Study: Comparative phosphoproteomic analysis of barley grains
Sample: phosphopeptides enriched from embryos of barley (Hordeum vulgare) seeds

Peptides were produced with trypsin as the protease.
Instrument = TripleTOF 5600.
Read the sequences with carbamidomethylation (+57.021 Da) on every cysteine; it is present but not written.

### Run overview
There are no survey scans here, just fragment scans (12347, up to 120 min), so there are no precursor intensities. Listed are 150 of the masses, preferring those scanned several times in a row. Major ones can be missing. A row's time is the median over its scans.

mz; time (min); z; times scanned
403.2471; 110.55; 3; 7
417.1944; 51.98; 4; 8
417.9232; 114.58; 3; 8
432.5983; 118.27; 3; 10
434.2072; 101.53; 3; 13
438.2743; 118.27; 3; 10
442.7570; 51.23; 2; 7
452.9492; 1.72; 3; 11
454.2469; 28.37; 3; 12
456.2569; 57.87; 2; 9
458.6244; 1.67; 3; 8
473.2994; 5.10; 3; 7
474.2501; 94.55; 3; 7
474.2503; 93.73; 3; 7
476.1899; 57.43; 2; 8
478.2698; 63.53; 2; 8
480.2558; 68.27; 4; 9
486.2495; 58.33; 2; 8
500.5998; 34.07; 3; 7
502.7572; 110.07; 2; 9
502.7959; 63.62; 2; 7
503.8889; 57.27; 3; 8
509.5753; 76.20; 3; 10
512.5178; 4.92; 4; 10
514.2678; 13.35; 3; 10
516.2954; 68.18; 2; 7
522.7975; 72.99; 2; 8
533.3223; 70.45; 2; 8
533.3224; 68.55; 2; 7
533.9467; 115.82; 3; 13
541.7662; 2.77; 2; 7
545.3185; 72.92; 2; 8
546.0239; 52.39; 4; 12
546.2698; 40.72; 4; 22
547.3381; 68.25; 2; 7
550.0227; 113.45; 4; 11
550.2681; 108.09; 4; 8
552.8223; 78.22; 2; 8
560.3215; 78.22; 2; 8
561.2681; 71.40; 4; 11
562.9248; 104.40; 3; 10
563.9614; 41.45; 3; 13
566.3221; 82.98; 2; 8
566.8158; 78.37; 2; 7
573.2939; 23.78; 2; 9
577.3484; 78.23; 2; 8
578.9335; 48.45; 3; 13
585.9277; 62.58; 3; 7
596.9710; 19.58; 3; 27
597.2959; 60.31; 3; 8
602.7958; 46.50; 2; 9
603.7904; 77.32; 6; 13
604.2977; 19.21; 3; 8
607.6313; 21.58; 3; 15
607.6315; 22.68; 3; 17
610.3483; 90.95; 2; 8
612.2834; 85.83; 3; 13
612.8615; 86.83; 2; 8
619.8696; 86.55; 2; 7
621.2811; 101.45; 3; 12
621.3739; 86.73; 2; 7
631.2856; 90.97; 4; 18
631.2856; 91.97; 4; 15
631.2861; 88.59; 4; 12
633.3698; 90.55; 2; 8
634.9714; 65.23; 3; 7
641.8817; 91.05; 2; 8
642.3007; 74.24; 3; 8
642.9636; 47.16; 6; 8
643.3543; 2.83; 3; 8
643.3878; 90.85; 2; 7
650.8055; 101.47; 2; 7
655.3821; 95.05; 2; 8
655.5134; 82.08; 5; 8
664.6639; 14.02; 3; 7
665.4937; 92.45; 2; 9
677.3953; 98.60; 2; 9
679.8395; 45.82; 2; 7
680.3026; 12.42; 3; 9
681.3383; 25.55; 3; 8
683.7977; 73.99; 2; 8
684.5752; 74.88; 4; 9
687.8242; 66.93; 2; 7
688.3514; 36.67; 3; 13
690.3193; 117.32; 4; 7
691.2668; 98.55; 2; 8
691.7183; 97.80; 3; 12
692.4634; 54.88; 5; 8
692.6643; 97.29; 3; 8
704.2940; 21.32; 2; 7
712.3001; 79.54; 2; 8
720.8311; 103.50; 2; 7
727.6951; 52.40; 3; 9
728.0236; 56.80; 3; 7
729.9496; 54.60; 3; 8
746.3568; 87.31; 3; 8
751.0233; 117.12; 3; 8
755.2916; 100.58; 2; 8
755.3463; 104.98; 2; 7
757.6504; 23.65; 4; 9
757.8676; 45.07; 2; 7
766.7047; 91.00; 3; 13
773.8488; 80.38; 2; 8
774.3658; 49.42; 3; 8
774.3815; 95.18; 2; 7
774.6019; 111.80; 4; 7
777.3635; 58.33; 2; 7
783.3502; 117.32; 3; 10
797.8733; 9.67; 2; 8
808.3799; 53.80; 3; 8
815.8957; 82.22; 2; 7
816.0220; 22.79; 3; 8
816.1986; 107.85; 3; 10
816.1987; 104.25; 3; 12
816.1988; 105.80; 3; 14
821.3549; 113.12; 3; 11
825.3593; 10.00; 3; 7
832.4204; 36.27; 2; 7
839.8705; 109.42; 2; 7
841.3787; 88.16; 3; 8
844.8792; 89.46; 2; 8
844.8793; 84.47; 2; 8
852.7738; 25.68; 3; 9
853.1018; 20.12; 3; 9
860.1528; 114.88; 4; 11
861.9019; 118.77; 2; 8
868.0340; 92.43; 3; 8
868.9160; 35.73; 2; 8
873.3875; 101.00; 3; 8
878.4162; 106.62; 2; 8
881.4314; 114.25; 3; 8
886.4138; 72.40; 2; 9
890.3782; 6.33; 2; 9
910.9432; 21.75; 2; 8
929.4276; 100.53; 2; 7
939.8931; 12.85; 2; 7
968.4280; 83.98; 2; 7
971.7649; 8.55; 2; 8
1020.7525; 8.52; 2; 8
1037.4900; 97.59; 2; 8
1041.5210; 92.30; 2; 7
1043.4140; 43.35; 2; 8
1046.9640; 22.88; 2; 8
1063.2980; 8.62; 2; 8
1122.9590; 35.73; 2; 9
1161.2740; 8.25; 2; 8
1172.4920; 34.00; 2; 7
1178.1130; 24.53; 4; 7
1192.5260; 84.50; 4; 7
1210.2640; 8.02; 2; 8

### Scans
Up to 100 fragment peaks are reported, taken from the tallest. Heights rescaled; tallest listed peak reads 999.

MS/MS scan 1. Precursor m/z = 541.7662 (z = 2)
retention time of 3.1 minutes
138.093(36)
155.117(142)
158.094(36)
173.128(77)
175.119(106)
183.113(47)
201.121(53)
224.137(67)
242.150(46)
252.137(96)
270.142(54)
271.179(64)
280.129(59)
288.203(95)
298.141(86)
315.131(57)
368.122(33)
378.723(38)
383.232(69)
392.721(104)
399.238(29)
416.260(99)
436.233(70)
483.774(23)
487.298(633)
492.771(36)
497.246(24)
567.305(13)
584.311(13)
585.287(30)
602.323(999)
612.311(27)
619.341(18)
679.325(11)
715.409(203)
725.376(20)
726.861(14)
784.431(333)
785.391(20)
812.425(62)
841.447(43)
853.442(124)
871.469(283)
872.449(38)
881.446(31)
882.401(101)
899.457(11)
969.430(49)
Putative IDs:
1. LSS(ph)IDAQLR (0.99)
What each peak is:
175.119 y1
288.203 y2
416.260 y3
487.298 y4
602.323 y5
715.409 y6
882.401 y7
969.430 y8
201.121 b2
368.122 b3
158.094 y1-17
271.179 y2-17
399.238 y3-17
584.311 y5-18
585.287 y5-17
784.431 y7-98
392.721 y7-98^2
871.469 y8-98
436.233 y8-98^2
183.113 b2-18
270.142 b3-98
383.232 b4-98
173.128 a2
492.771 p-98^2
242.150 internal QL
315.131 internal DAQ

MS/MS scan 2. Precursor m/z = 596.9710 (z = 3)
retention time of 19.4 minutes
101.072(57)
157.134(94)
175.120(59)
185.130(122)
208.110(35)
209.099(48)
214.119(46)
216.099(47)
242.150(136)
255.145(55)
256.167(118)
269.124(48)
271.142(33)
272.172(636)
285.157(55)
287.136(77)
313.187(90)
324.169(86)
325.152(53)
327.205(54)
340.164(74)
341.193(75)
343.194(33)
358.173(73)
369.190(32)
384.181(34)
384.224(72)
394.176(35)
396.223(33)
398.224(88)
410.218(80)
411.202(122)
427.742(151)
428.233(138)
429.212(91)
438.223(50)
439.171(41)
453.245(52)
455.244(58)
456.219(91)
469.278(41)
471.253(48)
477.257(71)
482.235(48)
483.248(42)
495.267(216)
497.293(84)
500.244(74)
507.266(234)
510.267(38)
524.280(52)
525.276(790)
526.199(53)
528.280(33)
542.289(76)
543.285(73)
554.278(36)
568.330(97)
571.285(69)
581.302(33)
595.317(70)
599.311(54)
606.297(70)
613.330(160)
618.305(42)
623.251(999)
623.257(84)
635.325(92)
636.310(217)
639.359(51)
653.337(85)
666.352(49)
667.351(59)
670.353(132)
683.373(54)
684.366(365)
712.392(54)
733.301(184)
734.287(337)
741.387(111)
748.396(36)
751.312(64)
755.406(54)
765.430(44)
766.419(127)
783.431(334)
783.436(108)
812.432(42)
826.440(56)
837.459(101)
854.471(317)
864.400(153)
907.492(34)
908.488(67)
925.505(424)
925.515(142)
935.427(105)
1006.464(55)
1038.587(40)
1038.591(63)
Putative IDs:
1. LAASQAAAVAAIQPSS(ph)PR (0.98)
What each peak is:
175.120 y1
272.172 y2
439.171 y3
526.199 y4
623.257 y5
751.312 y6
864.400 y7
935.427 y8
1006.464 y9
185.130 b2
256.167 b3
343.194 b4
471.253 b5
542.289 b6
613.330 b7
684.366 b8
783.436 b9
854.471 b10
925.515 b11
1038.591 b12
255.145 y2-17
341.193 y3-98
428.233 y4-98
653.337 y6-98
733.301 y6-18
734.287 y6-17
453.245 b5-18
524.280 b6-18
525.276 b6-17
595.317 b7-18
666.352 b8-18
667.351 b8-17
765.430 b9-18
766.419 b9-17
837.459 b10-17
907.492 b11-18
908.488 b11-17
157.134 a2
214.119 internal AAA
216.099 internal SQ
242.150 internal IQ
269.124 internal ASQ-18
271.142 internal QAA
287.136 internal ASQ
313.187 internal AIQ
358.173 internal AASQ
384.224 internal AAIQ
101.072 Imm-Q

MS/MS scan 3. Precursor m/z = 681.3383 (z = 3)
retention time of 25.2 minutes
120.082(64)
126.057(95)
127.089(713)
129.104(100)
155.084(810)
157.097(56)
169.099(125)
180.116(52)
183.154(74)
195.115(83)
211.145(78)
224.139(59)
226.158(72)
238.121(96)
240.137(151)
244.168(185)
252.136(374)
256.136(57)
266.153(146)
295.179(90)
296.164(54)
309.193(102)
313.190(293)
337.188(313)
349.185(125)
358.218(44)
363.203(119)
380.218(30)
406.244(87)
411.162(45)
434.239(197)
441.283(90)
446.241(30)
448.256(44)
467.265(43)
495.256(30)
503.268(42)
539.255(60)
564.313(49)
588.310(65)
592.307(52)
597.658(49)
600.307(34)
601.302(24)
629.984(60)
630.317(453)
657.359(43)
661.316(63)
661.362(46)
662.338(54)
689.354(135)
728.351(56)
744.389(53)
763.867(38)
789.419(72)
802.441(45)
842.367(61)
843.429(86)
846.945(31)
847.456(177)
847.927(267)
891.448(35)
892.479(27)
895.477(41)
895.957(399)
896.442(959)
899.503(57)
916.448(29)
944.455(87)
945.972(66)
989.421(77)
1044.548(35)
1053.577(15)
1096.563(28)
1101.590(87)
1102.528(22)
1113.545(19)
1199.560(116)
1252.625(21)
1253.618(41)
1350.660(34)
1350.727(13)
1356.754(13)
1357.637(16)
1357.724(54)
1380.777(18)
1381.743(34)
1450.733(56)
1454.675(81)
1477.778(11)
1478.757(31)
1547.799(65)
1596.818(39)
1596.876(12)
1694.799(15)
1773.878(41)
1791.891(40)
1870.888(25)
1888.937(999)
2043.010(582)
Putative IDs:
1. GPPPPAAPSAPLFSTDKS(ph)PK (0.99)
What each peak is:
244.168 y2
411.162 y3
539.255 y4
842.367 y7
989.421 y8
1102.528 y9
1199.560 y10
1357.637 y12
1454.675 y13
895.957 y17^2
944.455 y18^2
155.084 b2
252.136 b3
349.185 b4
446.241 b5
588.310 b7
843.429 b10
1053.577 b12
313.190 y3-98
157.097 y3-98^2
441.283 y4-98
657.359 y6-98
744.389 y7-98
891.448 y8-98
1101.590 y10-98
1773.878 y17-17
846.945 y17-98^2
1870.888 y18-17
895.477 y18-98^2
127.089 a2
224.139 a3
337.188 internal PPAA
363.203 internal PPPA
434.239 internal PPPAA
495.256 internal PAAPSA
661.316 internal PLFSTD
120.082 Imm-F

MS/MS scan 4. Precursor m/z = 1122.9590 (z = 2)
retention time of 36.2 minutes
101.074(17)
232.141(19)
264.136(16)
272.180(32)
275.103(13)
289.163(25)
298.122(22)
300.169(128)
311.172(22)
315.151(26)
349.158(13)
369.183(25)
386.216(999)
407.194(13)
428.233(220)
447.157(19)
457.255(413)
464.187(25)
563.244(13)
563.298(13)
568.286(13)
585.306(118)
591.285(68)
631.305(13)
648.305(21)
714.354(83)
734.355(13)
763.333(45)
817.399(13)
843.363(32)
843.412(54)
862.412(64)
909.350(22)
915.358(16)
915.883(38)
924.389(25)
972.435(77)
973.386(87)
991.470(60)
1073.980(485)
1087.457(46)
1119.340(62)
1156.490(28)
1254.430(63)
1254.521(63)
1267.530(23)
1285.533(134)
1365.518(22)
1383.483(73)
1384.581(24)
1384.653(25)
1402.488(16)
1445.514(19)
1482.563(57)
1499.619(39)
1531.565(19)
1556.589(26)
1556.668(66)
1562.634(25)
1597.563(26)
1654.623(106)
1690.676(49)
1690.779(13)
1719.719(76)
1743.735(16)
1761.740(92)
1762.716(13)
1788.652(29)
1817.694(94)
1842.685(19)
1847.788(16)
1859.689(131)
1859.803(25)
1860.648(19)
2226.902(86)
Putative IDs:
1. LWQYGDVES(ph)DEEEQAPGGR (0.99)
What each peak is:
232.141 y2
289.163 y3
386.216 y4
457.255 y5
585.306 y6
714.354 y7
972.435 y9
1087.457 y10
1383.483 y12
1482.563 y13
1654.623 y15
1817.694 y16
909.350 y16^2
973.386 y17^2
300.169 b2
428.233 b3
591.285 b4
648.305 b5
763.333 b6
862.412 b7
991.470 b8
1531.565 b12
1788.652 b14
1859.689 b15
369.183 y4-17
568.286 y6-17
1156.490 y11-98
1285.533 y12-98
1365.518 y12-18
1384.581 y13-98
1499.619 y14-98
1556.668 y15-98
1719.719 y16-98
1847.788 y17-98
924.389 y17-98^2
1562.634 b13-98
1690.676 b14-98
1761.740 b15-98
1842.685 b15-17
272.180 a2
563.298 a4
1073.980 p-98^2

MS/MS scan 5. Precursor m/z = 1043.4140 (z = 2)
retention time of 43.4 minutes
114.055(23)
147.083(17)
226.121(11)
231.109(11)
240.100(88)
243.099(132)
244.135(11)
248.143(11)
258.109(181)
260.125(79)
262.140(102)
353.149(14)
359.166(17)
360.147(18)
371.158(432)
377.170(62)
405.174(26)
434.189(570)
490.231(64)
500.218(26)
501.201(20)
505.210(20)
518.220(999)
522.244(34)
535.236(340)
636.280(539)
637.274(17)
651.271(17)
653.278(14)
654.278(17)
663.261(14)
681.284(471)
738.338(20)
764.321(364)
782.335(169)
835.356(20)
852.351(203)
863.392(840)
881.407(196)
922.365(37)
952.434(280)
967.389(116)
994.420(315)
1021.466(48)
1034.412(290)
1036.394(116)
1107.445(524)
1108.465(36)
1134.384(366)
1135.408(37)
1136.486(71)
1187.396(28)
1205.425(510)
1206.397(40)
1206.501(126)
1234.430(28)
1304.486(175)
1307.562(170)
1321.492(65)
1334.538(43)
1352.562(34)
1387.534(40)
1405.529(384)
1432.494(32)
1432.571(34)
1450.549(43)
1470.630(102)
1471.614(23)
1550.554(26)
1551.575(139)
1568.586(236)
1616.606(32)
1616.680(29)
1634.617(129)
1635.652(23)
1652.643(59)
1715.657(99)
Putative IDs:
1. (ac)-AEQFYTVAS(ph)DSETTGDDK (0.99)
What each peak is:
262.140 y2
377.170 y3
434.189 y4
535.236 y5
636.280 y6
852.351 y8
967.389 y9
1134.384 y10
1205.425 y11
1304.486 y12
1405.529 y13
1568.586 y14
1715.657 y15
922.365 y16^2
114.055 b1
243.099 b2
371.158 b3
518.220 b4
681.284 b5
782.335 b6
881.407 b7
952.434 b8
1321.492 b11
1450.549 b12
1551.575 b13
1652.643 b14
360.147 y3-17
1036.394 y10-98
1107.445 y11-98
1187.396 y11-18
1206.501 y12-98
1307.562 y13-98
1387.534 y13-18
654.278 y13-98^2
1470.630 y14-98
353.149 b3-18
500.218 b4-18
501.201 b4-17
764.321 b6-18
863.392 b7-18
1021.466 b9-98
1136.486 b10-98
1352.562 b12-98
1634.617 b14-18
490.231 a4
994.420 p-98^2
1034.412 p-18^2
240.100 internal EQ-18
258.109 internal EQ
260.125 internal TTG
405.174 internal EQF

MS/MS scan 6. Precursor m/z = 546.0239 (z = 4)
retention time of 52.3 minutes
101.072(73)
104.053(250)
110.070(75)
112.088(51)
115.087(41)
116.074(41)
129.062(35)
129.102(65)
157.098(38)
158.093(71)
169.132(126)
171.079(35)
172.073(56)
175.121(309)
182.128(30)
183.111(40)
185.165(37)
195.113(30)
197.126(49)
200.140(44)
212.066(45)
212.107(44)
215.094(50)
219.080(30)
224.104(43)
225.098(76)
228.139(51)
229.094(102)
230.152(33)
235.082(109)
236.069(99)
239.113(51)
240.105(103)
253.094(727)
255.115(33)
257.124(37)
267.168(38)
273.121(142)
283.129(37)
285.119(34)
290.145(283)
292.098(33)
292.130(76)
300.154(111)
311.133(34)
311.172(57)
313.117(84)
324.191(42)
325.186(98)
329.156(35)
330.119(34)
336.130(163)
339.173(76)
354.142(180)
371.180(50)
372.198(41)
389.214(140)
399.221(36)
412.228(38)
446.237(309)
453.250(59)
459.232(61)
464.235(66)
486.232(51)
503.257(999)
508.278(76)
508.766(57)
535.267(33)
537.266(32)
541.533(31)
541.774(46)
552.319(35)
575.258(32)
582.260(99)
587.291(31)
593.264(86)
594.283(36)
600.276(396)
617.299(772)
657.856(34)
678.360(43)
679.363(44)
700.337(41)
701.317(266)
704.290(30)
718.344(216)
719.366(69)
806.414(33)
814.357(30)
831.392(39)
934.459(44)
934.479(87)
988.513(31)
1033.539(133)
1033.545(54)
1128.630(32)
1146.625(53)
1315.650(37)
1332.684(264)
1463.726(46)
Putative IDs:
1. DHTKPVQQVLADMTNGGVDR (0.99)
What each peak is:
175.121 y1
290.145 y2
389.214 y3
195.113 y3^2
446.237 y4
503.257 y5
617.299 y6
718.344 y7
1033.539 y19^2
253.094 b2
354.142 b3
678.360 b6
806.414 b7
934.479 b8
1033.545 b9
1146.625 b10
1332.684 b12
1463.726 b13
158.093 y1-17
273.121 y2-17
486.232 y5-17
600.276 y6-17
300.154 y6-18^2
700.337 y7-18
701.317 y7-17
831.392 y8-18
235.082 b2-18
336.130 b3-18
459.232 b8-17^2
508.278 b9-18^2
508.766 b9-17^2
1128.630 b10-18
1315.650 b12-17
657.856 b12-18^2
225.098 a2
541.774 p-17^4
129.102 internal GV-28
157.098 internal GV
172.073 internal NG
229.094 internal NGG
230.152 internal TK
239.113 internal HT
257.124 internal QQ
325.186 internal PVQ
399.221 internal VLAD
101.072 Imm-Q
104.053 Imm-M
110.070 Imm-H
112.088 Imm-R-17

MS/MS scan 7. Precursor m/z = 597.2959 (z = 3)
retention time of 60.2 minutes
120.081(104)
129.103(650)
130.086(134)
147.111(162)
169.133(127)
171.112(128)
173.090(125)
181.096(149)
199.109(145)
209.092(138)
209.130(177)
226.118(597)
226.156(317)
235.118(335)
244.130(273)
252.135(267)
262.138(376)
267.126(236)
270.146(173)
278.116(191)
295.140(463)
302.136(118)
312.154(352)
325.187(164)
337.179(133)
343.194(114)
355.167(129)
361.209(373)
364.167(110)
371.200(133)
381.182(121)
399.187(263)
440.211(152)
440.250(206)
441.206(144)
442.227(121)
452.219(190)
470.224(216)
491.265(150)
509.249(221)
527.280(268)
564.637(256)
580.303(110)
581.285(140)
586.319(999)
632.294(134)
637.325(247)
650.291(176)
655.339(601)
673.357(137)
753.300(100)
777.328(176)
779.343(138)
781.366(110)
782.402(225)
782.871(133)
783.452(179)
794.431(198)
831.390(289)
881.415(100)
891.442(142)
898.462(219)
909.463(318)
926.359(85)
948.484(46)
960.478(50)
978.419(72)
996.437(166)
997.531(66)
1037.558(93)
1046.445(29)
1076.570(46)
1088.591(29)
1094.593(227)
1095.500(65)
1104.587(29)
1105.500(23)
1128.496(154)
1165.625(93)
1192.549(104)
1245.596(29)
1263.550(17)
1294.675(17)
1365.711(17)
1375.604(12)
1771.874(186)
Putative IDs:
1. KPTAEAPVDKS(ph)PQVDK (0.99)
What each peak is:
147.111 y1
262.138 y2
361.209 y3
586.319 y5
881.415 y7
441.206 y7^2
996.437 y8
1095.500 y9
1192.549 y10
632.294 y11^2
782.871 y14^2
831.390 y15^2
226.156 b2
527.280 b5
794.431 b8
909.463 b9
1037.558 b10
129.103 y1-18
130.086 y1-17
244.130 y2-18
343.194 y3-18
655.339 y6-98
898.462 y8-98
978.419 y8-18
997.531 y9-98
1094.593 y10-98
1165.625 y11-98
1245.596 y11-18
1294.675 y12-98
1375.604 y12-17
1365.711 y13-98
782.402 y15-98^2
209.130 b2-17
580.303 b6-18
581.285 b6-17
891.442 b9-18
564.637 p-98^3
171.112 internal PT-28
173.090 internal TA
181.096 internal PT-18
199.109 internal PT
226.118 internal PQ
252.135 internal PTA-18
270.146 internal PTA
312.154 internal PVD
325.187 internal PQV
399.187 internal PTAE
440.211 internal PQVD
440.250 internal PVDK
470.224 internal PTAEA

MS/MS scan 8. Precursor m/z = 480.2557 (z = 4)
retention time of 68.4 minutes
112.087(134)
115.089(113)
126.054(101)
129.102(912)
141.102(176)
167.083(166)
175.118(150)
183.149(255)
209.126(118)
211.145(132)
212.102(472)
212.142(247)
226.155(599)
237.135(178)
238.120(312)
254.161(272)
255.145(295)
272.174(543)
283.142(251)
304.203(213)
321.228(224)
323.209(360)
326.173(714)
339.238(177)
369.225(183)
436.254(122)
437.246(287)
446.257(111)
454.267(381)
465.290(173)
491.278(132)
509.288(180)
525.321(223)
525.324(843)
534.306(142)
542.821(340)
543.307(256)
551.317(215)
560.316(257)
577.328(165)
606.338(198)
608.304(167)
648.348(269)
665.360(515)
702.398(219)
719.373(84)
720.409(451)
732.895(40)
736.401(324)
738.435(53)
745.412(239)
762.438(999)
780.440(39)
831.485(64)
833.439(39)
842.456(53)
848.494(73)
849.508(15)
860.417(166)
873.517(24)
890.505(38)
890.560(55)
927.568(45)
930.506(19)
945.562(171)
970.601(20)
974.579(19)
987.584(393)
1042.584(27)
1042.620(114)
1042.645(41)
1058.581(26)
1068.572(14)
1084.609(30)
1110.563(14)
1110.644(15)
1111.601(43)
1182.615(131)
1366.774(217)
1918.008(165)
Putative IDs:
1. KPLDPNAPPKPAS(ph)PRPR (0.99)
What each peak is:
175.118 y1
272.174 y2
525.324 y4
860.417 y7
1182.615 y10
226.155 b2
339.238 b3
454.267 b4
551.317 b5
665.360 b6
736.401 b7
833.439 b8
930.506 b9
1058.581 b10
254.161 y2-18
255.145 y2-17
762.438 y7-98
987.584 y9-98
542.821 y10-98^2
1366.774 y13-98
209.126 b2-17
321.228 b3-18
436.254 b4-18
437.246 b4-17
648.348 b6-17
719.373 b7-17
1918.008 p
183.149 internal PL-28
211.145 internal PL
212.102 internal PN
283.142 internal PNA
323.209 internal PPK
326.173 internal PLD
608.304 internal PLDPNA
112.087 Imm-R-17

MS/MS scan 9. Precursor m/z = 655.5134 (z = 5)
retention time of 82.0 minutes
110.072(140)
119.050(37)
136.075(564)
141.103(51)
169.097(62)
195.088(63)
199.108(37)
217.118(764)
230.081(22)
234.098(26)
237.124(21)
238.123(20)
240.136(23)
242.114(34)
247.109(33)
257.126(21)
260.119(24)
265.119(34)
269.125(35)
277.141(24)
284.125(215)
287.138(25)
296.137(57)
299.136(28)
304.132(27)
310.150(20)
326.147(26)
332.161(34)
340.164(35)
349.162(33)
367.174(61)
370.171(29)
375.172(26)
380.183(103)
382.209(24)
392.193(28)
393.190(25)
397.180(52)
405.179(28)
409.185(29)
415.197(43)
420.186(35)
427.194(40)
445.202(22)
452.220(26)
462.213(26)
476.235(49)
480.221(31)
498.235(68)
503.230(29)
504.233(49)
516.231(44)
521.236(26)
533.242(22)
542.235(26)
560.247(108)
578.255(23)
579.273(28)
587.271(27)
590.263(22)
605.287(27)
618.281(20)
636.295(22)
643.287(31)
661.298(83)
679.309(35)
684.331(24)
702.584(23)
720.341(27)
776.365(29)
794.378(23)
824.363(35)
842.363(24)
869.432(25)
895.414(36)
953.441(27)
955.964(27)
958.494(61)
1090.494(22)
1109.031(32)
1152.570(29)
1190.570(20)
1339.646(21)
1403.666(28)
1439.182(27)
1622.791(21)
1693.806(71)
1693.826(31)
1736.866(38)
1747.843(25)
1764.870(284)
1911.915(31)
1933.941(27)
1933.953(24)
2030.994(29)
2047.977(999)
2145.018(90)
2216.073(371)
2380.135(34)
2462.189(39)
Putative IDs:
1. HGTAHTGPHGHHRPAAAAPADPAYTGTGAGAYPT (0.99)
What each peak is:
217.118 y2
380.183 y3
579.273 y6
636.295 y7
794.378 y9
895.414 y10
195.088 b2
296.137 b3
367.174 b4
504.233 b5
605.287 b6
953.441 b10
1090.494 b11
776.365 b15^2
1622.791 b16
1693.826 b17
1764.870 b18
2047.977 b21
2145.018 b22
2216.073 b23
199.108 y2-18
618.281 y7-18
349.162 b4-18
587.271 b6-18
1747.843 b18-17
2462.189 b25-18
1339.646 b28-17^2
1403.666 b30-17^2
1439.182 b31-17^2
476.235 a5
1736.866 a18
141.103 internal PA-28
169.097 internal PA
237.124 internal YT-28
240.136 internal PAA
247.109 internal YT-18
257.126 internal GAGA
265.119 internal YT
284.125 internal PAD
287.138 internal GTGA
310.150 internal TAH
332.161 internal PAY
382.209 internal PAAAA
393.190 internal HTGP
110.072 Imm-H
136.075 Imm-Y

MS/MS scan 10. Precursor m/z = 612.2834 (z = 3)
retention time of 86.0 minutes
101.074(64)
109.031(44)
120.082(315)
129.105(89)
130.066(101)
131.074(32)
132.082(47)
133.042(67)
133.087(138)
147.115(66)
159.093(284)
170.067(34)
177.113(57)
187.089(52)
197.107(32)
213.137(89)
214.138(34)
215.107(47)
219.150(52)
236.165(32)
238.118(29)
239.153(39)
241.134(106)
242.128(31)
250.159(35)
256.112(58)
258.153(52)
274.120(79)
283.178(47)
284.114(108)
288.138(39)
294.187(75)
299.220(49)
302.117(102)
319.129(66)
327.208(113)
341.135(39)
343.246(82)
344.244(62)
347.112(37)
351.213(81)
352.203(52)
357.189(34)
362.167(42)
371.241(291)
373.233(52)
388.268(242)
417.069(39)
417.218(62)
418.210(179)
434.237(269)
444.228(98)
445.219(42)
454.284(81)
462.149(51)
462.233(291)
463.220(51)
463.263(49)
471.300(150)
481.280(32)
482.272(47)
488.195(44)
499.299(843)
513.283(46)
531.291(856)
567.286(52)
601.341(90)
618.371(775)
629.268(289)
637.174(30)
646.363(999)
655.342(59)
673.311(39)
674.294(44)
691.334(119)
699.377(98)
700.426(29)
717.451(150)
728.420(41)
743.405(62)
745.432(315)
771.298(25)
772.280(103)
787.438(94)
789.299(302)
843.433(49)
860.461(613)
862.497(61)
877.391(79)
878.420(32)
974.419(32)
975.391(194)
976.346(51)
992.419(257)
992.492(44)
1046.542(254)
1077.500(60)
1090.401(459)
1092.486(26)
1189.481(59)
Putative IDs:
1. RTIQFVDWCPT(ph)GFK (0.99)
What each peak is:
147.115 y1
294.187 y2
629.268 y5
789.299 y6
975.391 y7
488.195 y7^2
1090.401 y8
1189.481 y9
258.153 b2
371.241 b3
499.299 b4
646.363 b5
745.432 b6
860.461 b7
1046.542 b8
434.237 y4-98
531.291 y5-98
691.334 y6-98
771.298 y6-18
772.280 y6-17
877.391 y7-98
992.419 y8-98
241.134 b2-17
481.280 b4-18
482.272 b4-17
728.420 b6-17
843.433 b7-17
343.246 a3
471.300 a4
618.371 a5
120.082 Imm-F
133.042 Imm-C(cam)
159.093 Imm-W

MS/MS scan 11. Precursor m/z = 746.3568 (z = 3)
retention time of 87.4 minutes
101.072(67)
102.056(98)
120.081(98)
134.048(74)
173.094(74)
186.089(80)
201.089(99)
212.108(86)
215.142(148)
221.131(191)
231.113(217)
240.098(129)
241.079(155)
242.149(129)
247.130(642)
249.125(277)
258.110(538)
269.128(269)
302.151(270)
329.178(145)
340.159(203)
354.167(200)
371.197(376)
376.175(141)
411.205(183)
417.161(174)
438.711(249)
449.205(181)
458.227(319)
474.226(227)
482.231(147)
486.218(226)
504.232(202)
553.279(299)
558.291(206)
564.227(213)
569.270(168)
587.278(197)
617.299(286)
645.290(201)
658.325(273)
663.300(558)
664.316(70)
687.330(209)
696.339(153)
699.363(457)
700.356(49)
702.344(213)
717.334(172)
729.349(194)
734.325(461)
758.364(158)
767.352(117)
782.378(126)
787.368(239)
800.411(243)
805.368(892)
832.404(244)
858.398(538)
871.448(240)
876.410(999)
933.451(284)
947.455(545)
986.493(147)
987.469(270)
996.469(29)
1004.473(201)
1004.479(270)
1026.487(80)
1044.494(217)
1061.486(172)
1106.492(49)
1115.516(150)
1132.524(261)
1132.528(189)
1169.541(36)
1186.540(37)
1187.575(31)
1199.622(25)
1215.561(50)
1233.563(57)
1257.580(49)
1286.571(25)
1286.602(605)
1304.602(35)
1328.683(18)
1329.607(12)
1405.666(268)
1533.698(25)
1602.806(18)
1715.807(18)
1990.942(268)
Putative IDs:
1. FTAEDVAAAAGGATATGASLQEID (0.99)
What each peak is:
247.130 y2
376.175 y3
504.232 y4
832.404 y8
933.451 y9
1004.479 y10
249.125 b2
449.205 b4
564.227 b5
663.300 b6
734.325 b7
805.368 b8
876.410 b9
947.455 b10
1004.473 b11
1061.486 b12
1132.528 b13
1233.563 b14
1304.602 b15
1405.666 b16
1533.698 b18
1990.942 b22
486.218 y4-18
687.330 y6-17
758.364 y7-17
986.493 y10-18
987.469 y10-17
231.113 b2-18
302.151 b3-18
645.290 b6-18
787.368 b8-18
858.398 b9-18
1215.561 b14-18
1286.602 b15-18
1715.807 b20-18
221.131 a2
173.094 internal TA
186.089 internal AGG
201.089 internal AE
240.098 internal QE-18
242.149 internal LQ
258.110 internal QE
417.161 internal TAED
458.227 internal SLQE
101.072 Imm-Q
102.056 Imm-E
120.081 Imm-F

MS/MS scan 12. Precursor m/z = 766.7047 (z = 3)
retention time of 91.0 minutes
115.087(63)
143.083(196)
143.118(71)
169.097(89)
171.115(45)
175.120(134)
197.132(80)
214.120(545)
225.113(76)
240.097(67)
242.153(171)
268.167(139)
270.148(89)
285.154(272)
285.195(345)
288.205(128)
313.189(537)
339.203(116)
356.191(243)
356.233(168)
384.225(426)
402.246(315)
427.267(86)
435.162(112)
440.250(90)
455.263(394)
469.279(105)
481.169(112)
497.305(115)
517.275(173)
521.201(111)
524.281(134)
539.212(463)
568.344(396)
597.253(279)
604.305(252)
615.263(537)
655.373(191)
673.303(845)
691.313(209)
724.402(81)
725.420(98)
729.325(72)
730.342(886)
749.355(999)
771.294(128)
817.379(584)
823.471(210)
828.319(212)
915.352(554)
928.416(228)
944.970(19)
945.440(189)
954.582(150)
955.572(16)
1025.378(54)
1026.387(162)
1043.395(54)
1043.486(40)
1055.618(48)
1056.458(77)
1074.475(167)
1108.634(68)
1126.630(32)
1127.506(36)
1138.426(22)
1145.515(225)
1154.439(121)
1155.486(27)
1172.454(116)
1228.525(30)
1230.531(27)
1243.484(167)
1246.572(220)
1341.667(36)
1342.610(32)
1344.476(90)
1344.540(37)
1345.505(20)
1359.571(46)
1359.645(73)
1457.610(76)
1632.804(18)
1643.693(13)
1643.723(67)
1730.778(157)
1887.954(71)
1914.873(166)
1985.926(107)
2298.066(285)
Putative IDs:
1. AAAVAALSSVLTAEQSGS(ph)SDNLR (0.98)
What each peak is:
175.120 y1
288.205 y2
402.246 y3
517.275 y4
604.305 y5
771.294 y6
828.319 y7
915.352 y8
1043.395 y9
1172.454 y10
1243.484 y11
1344.540 y12
1457.610 y13
729.325 y13^2
1643.723 y15
1730.778 y16
1914.873 y18
1985.926 y19
143.083 b2
214.120 b3
313.189 b4
384.225 b5
455.263 b6
568.344 b7
655.373 b8
1055.618 b12
1126.630 b13
730.342 y7-98
817.379 y8-98
945.440 y9-98
1026.387 y9-17
1074.475 y10-98
1154.439 y10-18
1145.515 y11-98
1246.572 y12-98
1359.645 y13-98
1632.804 y16-98
1887.954 y19-98
724.402 b9-18
823.471 b10-18
1108.634 b13-18
115.087 a2
427.267 a6
143.118 internal AV-28
171.115 internal AV

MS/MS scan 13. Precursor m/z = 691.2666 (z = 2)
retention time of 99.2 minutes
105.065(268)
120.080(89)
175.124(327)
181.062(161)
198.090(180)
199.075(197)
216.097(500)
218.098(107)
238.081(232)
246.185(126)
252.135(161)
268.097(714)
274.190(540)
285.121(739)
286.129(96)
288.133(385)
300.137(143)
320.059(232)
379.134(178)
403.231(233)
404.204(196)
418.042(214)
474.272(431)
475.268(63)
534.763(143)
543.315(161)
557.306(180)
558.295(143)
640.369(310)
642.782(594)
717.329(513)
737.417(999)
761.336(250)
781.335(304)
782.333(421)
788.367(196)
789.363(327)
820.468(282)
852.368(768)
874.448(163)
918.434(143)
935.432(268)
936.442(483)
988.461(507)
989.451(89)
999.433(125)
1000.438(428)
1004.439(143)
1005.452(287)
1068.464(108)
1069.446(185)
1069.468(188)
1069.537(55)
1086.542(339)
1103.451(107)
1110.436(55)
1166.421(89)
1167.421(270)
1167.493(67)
Putative IDs:
1. SQS(ph)FACM(ox)AEVR (0.98)
What each peak is:
274.190 y2
403.231 y3
474.272 y4
781.335 y6
852.368 y7
999.433 y8
1166.421 y9
216.097 b2
557.306 y5-64
788.367 y7-64
1068.464 y9-98
198.090 b2-18
199.075 b2-17
285.121 b3-98
120.080 Imm-F

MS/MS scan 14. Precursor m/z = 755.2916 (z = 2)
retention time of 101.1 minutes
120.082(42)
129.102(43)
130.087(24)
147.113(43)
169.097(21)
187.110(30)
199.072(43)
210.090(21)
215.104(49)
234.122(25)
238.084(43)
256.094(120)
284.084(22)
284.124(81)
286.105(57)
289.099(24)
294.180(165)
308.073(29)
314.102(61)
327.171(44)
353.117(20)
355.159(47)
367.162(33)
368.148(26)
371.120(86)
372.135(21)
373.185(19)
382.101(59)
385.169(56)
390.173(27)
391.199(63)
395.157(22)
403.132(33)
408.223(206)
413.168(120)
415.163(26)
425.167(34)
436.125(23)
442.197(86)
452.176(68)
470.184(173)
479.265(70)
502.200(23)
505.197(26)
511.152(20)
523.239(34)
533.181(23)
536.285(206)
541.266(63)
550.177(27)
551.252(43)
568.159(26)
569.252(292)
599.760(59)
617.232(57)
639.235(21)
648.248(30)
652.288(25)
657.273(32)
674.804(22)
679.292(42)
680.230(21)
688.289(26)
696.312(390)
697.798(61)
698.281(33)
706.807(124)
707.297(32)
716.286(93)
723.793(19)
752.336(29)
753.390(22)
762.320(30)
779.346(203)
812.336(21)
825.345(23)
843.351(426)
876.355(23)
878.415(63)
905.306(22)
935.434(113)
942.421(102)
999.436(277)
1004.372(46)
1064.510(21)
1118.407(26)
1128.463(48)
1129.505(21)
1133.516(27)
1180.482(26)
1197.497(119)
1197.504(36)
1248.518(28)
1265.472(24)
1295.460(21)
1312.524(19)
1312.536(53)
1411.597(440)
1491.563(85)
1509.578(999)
Putative IDs:
1. VDS(ph)EGVM(ox)CGANFK (0.99)
What each peak is:
147.113 y1
294.180 y2
408.223 y3
479.265 y4
536.285 y5
696.312 y6
843.351 y7
942.421 y8
999.436 y9
1128.463 y10
1295.460 y11
648.248 y11^2
215.104 b2
382.101 b3
511.152 b4
568.159 b5
129.102 y1-18
130.087 y1-17
391.199 y3-17
679.292 y6-17
779.346 y7-64
878.415 y8-64
935.434 y9-64
1197.504 y11-98
639.235 y11-18^2
1312.524 y12-98
284.124 b3-98
413.168 b4-98
470.184 b5-98
569.252 b6-98
716.286 b7-98
1004.372 b10-98
1118.407 b11-98
1265.472 b12-98
187.110 a2
1509.578 p
308.073 internal M(ox)C
120.082 Imm-F

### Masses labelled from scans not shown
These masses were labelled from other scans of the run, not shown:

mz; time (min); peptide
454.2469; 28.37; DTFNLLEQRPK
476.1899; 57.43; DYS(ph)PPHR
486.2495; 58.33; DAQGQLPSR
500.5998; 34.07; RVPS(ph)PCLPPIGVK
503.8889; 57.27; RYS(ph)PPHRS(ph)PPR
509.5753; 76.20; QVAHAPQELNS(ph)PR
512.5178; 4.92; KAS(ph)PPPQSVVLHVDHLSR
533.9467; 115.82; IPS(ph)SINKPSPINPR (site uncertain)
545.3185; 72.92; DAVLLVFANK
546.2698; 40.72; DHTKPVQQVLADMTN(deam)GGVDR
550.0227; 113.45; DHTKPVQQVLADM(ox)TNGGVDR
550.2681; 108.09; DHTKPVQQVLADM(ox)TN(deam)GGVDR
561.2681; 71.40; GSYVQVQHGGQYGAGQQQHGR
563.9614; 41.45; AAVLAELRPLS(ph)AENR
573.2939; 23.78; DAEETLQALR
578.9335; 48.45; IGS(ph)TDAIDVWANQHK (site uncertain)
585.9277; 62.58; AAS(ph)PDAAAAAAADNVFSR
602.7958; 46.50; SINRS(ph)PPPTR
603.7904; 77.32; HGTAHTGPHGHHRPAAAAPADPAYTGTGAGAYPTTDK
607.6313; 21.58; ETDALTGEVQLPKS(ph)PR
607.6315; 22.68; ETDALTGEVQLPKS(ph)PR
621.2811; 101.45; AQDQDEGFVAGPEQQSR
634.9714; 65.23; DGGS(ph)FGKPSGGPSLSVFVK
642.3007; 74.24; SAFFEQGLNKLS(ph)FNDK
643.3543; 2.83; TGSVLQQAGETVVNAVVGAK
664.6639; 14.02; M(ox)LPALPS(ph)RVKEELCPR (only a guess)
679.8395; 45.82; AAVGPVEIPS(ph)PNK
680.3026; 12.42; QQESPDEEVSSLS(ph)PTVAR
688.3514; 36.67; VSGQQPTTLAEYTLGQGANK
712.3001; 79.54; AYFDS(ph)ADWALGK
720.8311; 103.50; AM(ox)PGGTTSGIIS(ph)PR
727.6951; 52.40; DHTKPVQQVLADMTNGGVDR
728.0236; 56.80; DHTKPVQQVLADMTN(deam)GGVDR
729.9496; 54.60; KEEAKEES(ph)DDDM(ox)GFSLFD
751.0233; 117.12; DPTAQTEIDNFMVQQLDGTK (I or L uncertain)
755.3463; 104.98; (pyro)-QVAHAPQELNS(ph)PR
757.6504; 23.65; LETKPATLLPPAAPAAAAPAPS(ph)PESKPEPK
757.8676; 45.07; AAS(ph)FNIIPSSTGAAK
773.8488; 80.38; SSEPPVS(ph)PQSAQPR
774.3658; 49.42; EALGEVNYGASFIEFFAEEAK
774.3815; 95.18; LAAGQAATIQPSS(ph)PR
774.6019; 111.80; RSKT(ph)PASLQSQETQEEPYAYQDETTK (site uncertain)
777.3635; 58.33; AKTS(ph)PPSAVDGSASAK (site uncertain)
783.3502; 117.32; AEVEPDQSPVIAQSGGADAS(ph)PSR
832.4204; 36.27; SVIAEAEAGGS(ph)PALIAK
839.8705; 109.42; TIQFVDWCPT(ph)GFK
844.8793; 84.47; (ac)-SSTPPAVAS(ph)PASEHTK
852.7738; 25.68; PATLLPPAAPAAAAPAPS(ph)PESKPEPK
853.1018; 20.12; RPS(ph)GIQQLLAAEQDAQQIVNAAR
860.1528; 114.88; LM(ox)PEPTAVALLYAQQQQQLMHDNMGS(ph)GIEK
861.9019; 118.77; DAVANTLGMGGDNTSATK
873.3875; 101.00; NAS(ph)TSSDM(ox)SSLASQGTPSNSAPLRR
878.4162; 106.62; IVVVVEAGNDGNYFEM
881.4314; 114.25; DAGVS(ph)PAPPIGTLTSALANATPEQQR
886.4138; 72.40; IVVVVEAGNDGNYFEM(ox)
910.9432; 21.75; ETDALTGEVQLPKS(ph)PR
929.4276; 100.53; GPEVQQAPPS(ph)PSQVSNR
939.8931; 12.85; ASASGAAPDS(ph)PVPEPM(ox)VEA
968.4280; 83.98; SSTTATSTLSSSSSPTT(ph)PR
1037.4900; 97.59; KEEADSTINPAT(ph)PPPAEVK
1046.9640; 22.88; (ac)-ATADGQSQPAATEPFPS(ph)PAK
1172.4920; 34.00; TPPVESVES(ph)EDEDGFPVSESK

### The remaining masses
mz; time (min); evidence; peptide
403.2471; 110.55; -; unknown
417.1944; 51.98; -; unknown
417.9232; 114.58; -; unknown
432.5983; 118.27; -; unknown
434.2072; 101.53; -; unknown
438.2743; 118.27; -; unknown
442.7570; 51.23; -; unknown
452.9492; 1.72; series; probably an ethoxylated polymer, one of a series with steps of C2H4O
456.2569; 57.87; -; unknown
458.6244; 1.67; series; probably an ethoxylated polymer, one of a series with steps of C2H4O
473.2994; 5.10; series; probably an ethoxylated polymer, one of a series with steps of C2H4O
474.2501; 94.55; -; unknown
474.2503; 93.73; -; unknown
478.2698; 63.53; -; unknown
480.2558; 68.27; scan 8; KPLDPNAPPKPAS(ph)PRPR
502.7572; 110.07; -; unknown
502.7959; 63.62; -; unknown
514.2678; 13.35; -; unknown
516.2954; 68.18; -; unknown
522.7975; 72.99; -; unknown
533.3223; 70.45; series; probably an ethoxylated polymer, one of a series with steps of C2H4O
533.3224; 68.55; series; probably an ethoxylated polymer, one of a series with steps of C2H4O
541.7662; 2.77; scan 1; LSS(ph)IDAQLR
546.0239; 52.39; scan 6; DHTKPVQQVLADMTNGGVDR
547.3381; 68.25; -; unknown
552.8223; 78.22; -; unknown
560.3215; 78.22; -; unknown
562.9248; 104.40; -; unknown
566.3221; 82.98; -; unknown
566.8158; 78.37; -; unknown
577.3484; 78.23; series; probably an ethoxylated polymer, one of a series with steps of C2H4O
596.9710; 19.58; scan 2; LAASQAAAVAAIQPSS(ph)PR
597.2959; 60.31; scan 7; KPTAEAPVDKS(ph)PQVDK
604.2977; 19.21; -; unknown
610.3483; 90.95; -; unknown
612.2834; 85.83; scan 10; RTIQFVDWCPT(ph)GFK
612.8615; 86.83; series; probably an ethoxylated polymer, one of a series with steps of C2H4O
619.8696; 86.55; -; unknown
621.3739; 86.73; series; probably an ethoxylated polymer, one of a series with steps of C2H4O
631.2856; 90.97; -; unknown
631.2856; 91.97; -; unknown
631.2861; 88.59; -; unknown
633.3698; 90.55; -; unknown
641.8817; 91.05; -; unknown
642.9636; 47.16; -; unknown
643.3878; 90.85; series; probably an ethoxylated polymer, one of a series with steps of C2H4O
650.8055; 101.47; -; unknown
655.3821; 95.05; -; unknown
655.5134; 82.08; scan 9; HGTAHTGPHGHHRPAAAAPADPAYTGTGAGAYPT
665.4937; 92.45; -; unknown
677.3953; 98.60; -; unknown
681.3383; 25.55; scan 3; GPPPPAAPSAPLFSTDKS(ph)PK
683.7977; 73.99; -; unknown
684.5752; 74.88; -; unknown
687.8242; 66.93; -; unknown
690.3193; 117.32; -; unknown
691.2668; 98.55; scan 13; SQS(ph)FACM(ox)AEVR
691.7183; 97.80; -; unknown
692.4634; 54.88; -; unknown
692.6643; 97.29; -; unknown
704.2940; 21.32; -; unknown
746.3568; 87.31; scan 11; FTAEDVAAAAGGATATGASLQEID
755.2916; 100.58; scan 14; VDS(ph)EGVM(ox)CGANFK
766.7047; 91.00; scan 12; AAAVAALSSVLTAEQSGS(ph)SDNLR
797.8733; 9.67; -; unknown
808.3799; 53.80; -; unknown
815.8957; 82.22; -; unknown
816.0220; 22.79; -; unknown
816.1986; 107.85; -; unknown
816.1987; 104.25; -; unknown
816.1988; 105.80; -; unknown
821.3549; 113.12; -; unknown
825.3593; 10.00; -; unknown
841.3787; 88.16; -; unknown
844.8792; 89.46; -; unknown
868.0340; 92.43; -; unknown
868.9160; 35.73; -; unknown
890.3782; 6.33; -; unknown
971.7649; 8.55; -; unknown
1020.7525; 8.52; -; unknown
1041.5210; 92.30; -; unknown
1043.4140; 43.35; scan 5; (ac)-AEQFYTVAS(ph)DSETTGDDK
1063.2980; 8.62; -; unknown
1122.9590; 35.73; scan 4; LWQYGDVES(ph)DEEEQAPGGR
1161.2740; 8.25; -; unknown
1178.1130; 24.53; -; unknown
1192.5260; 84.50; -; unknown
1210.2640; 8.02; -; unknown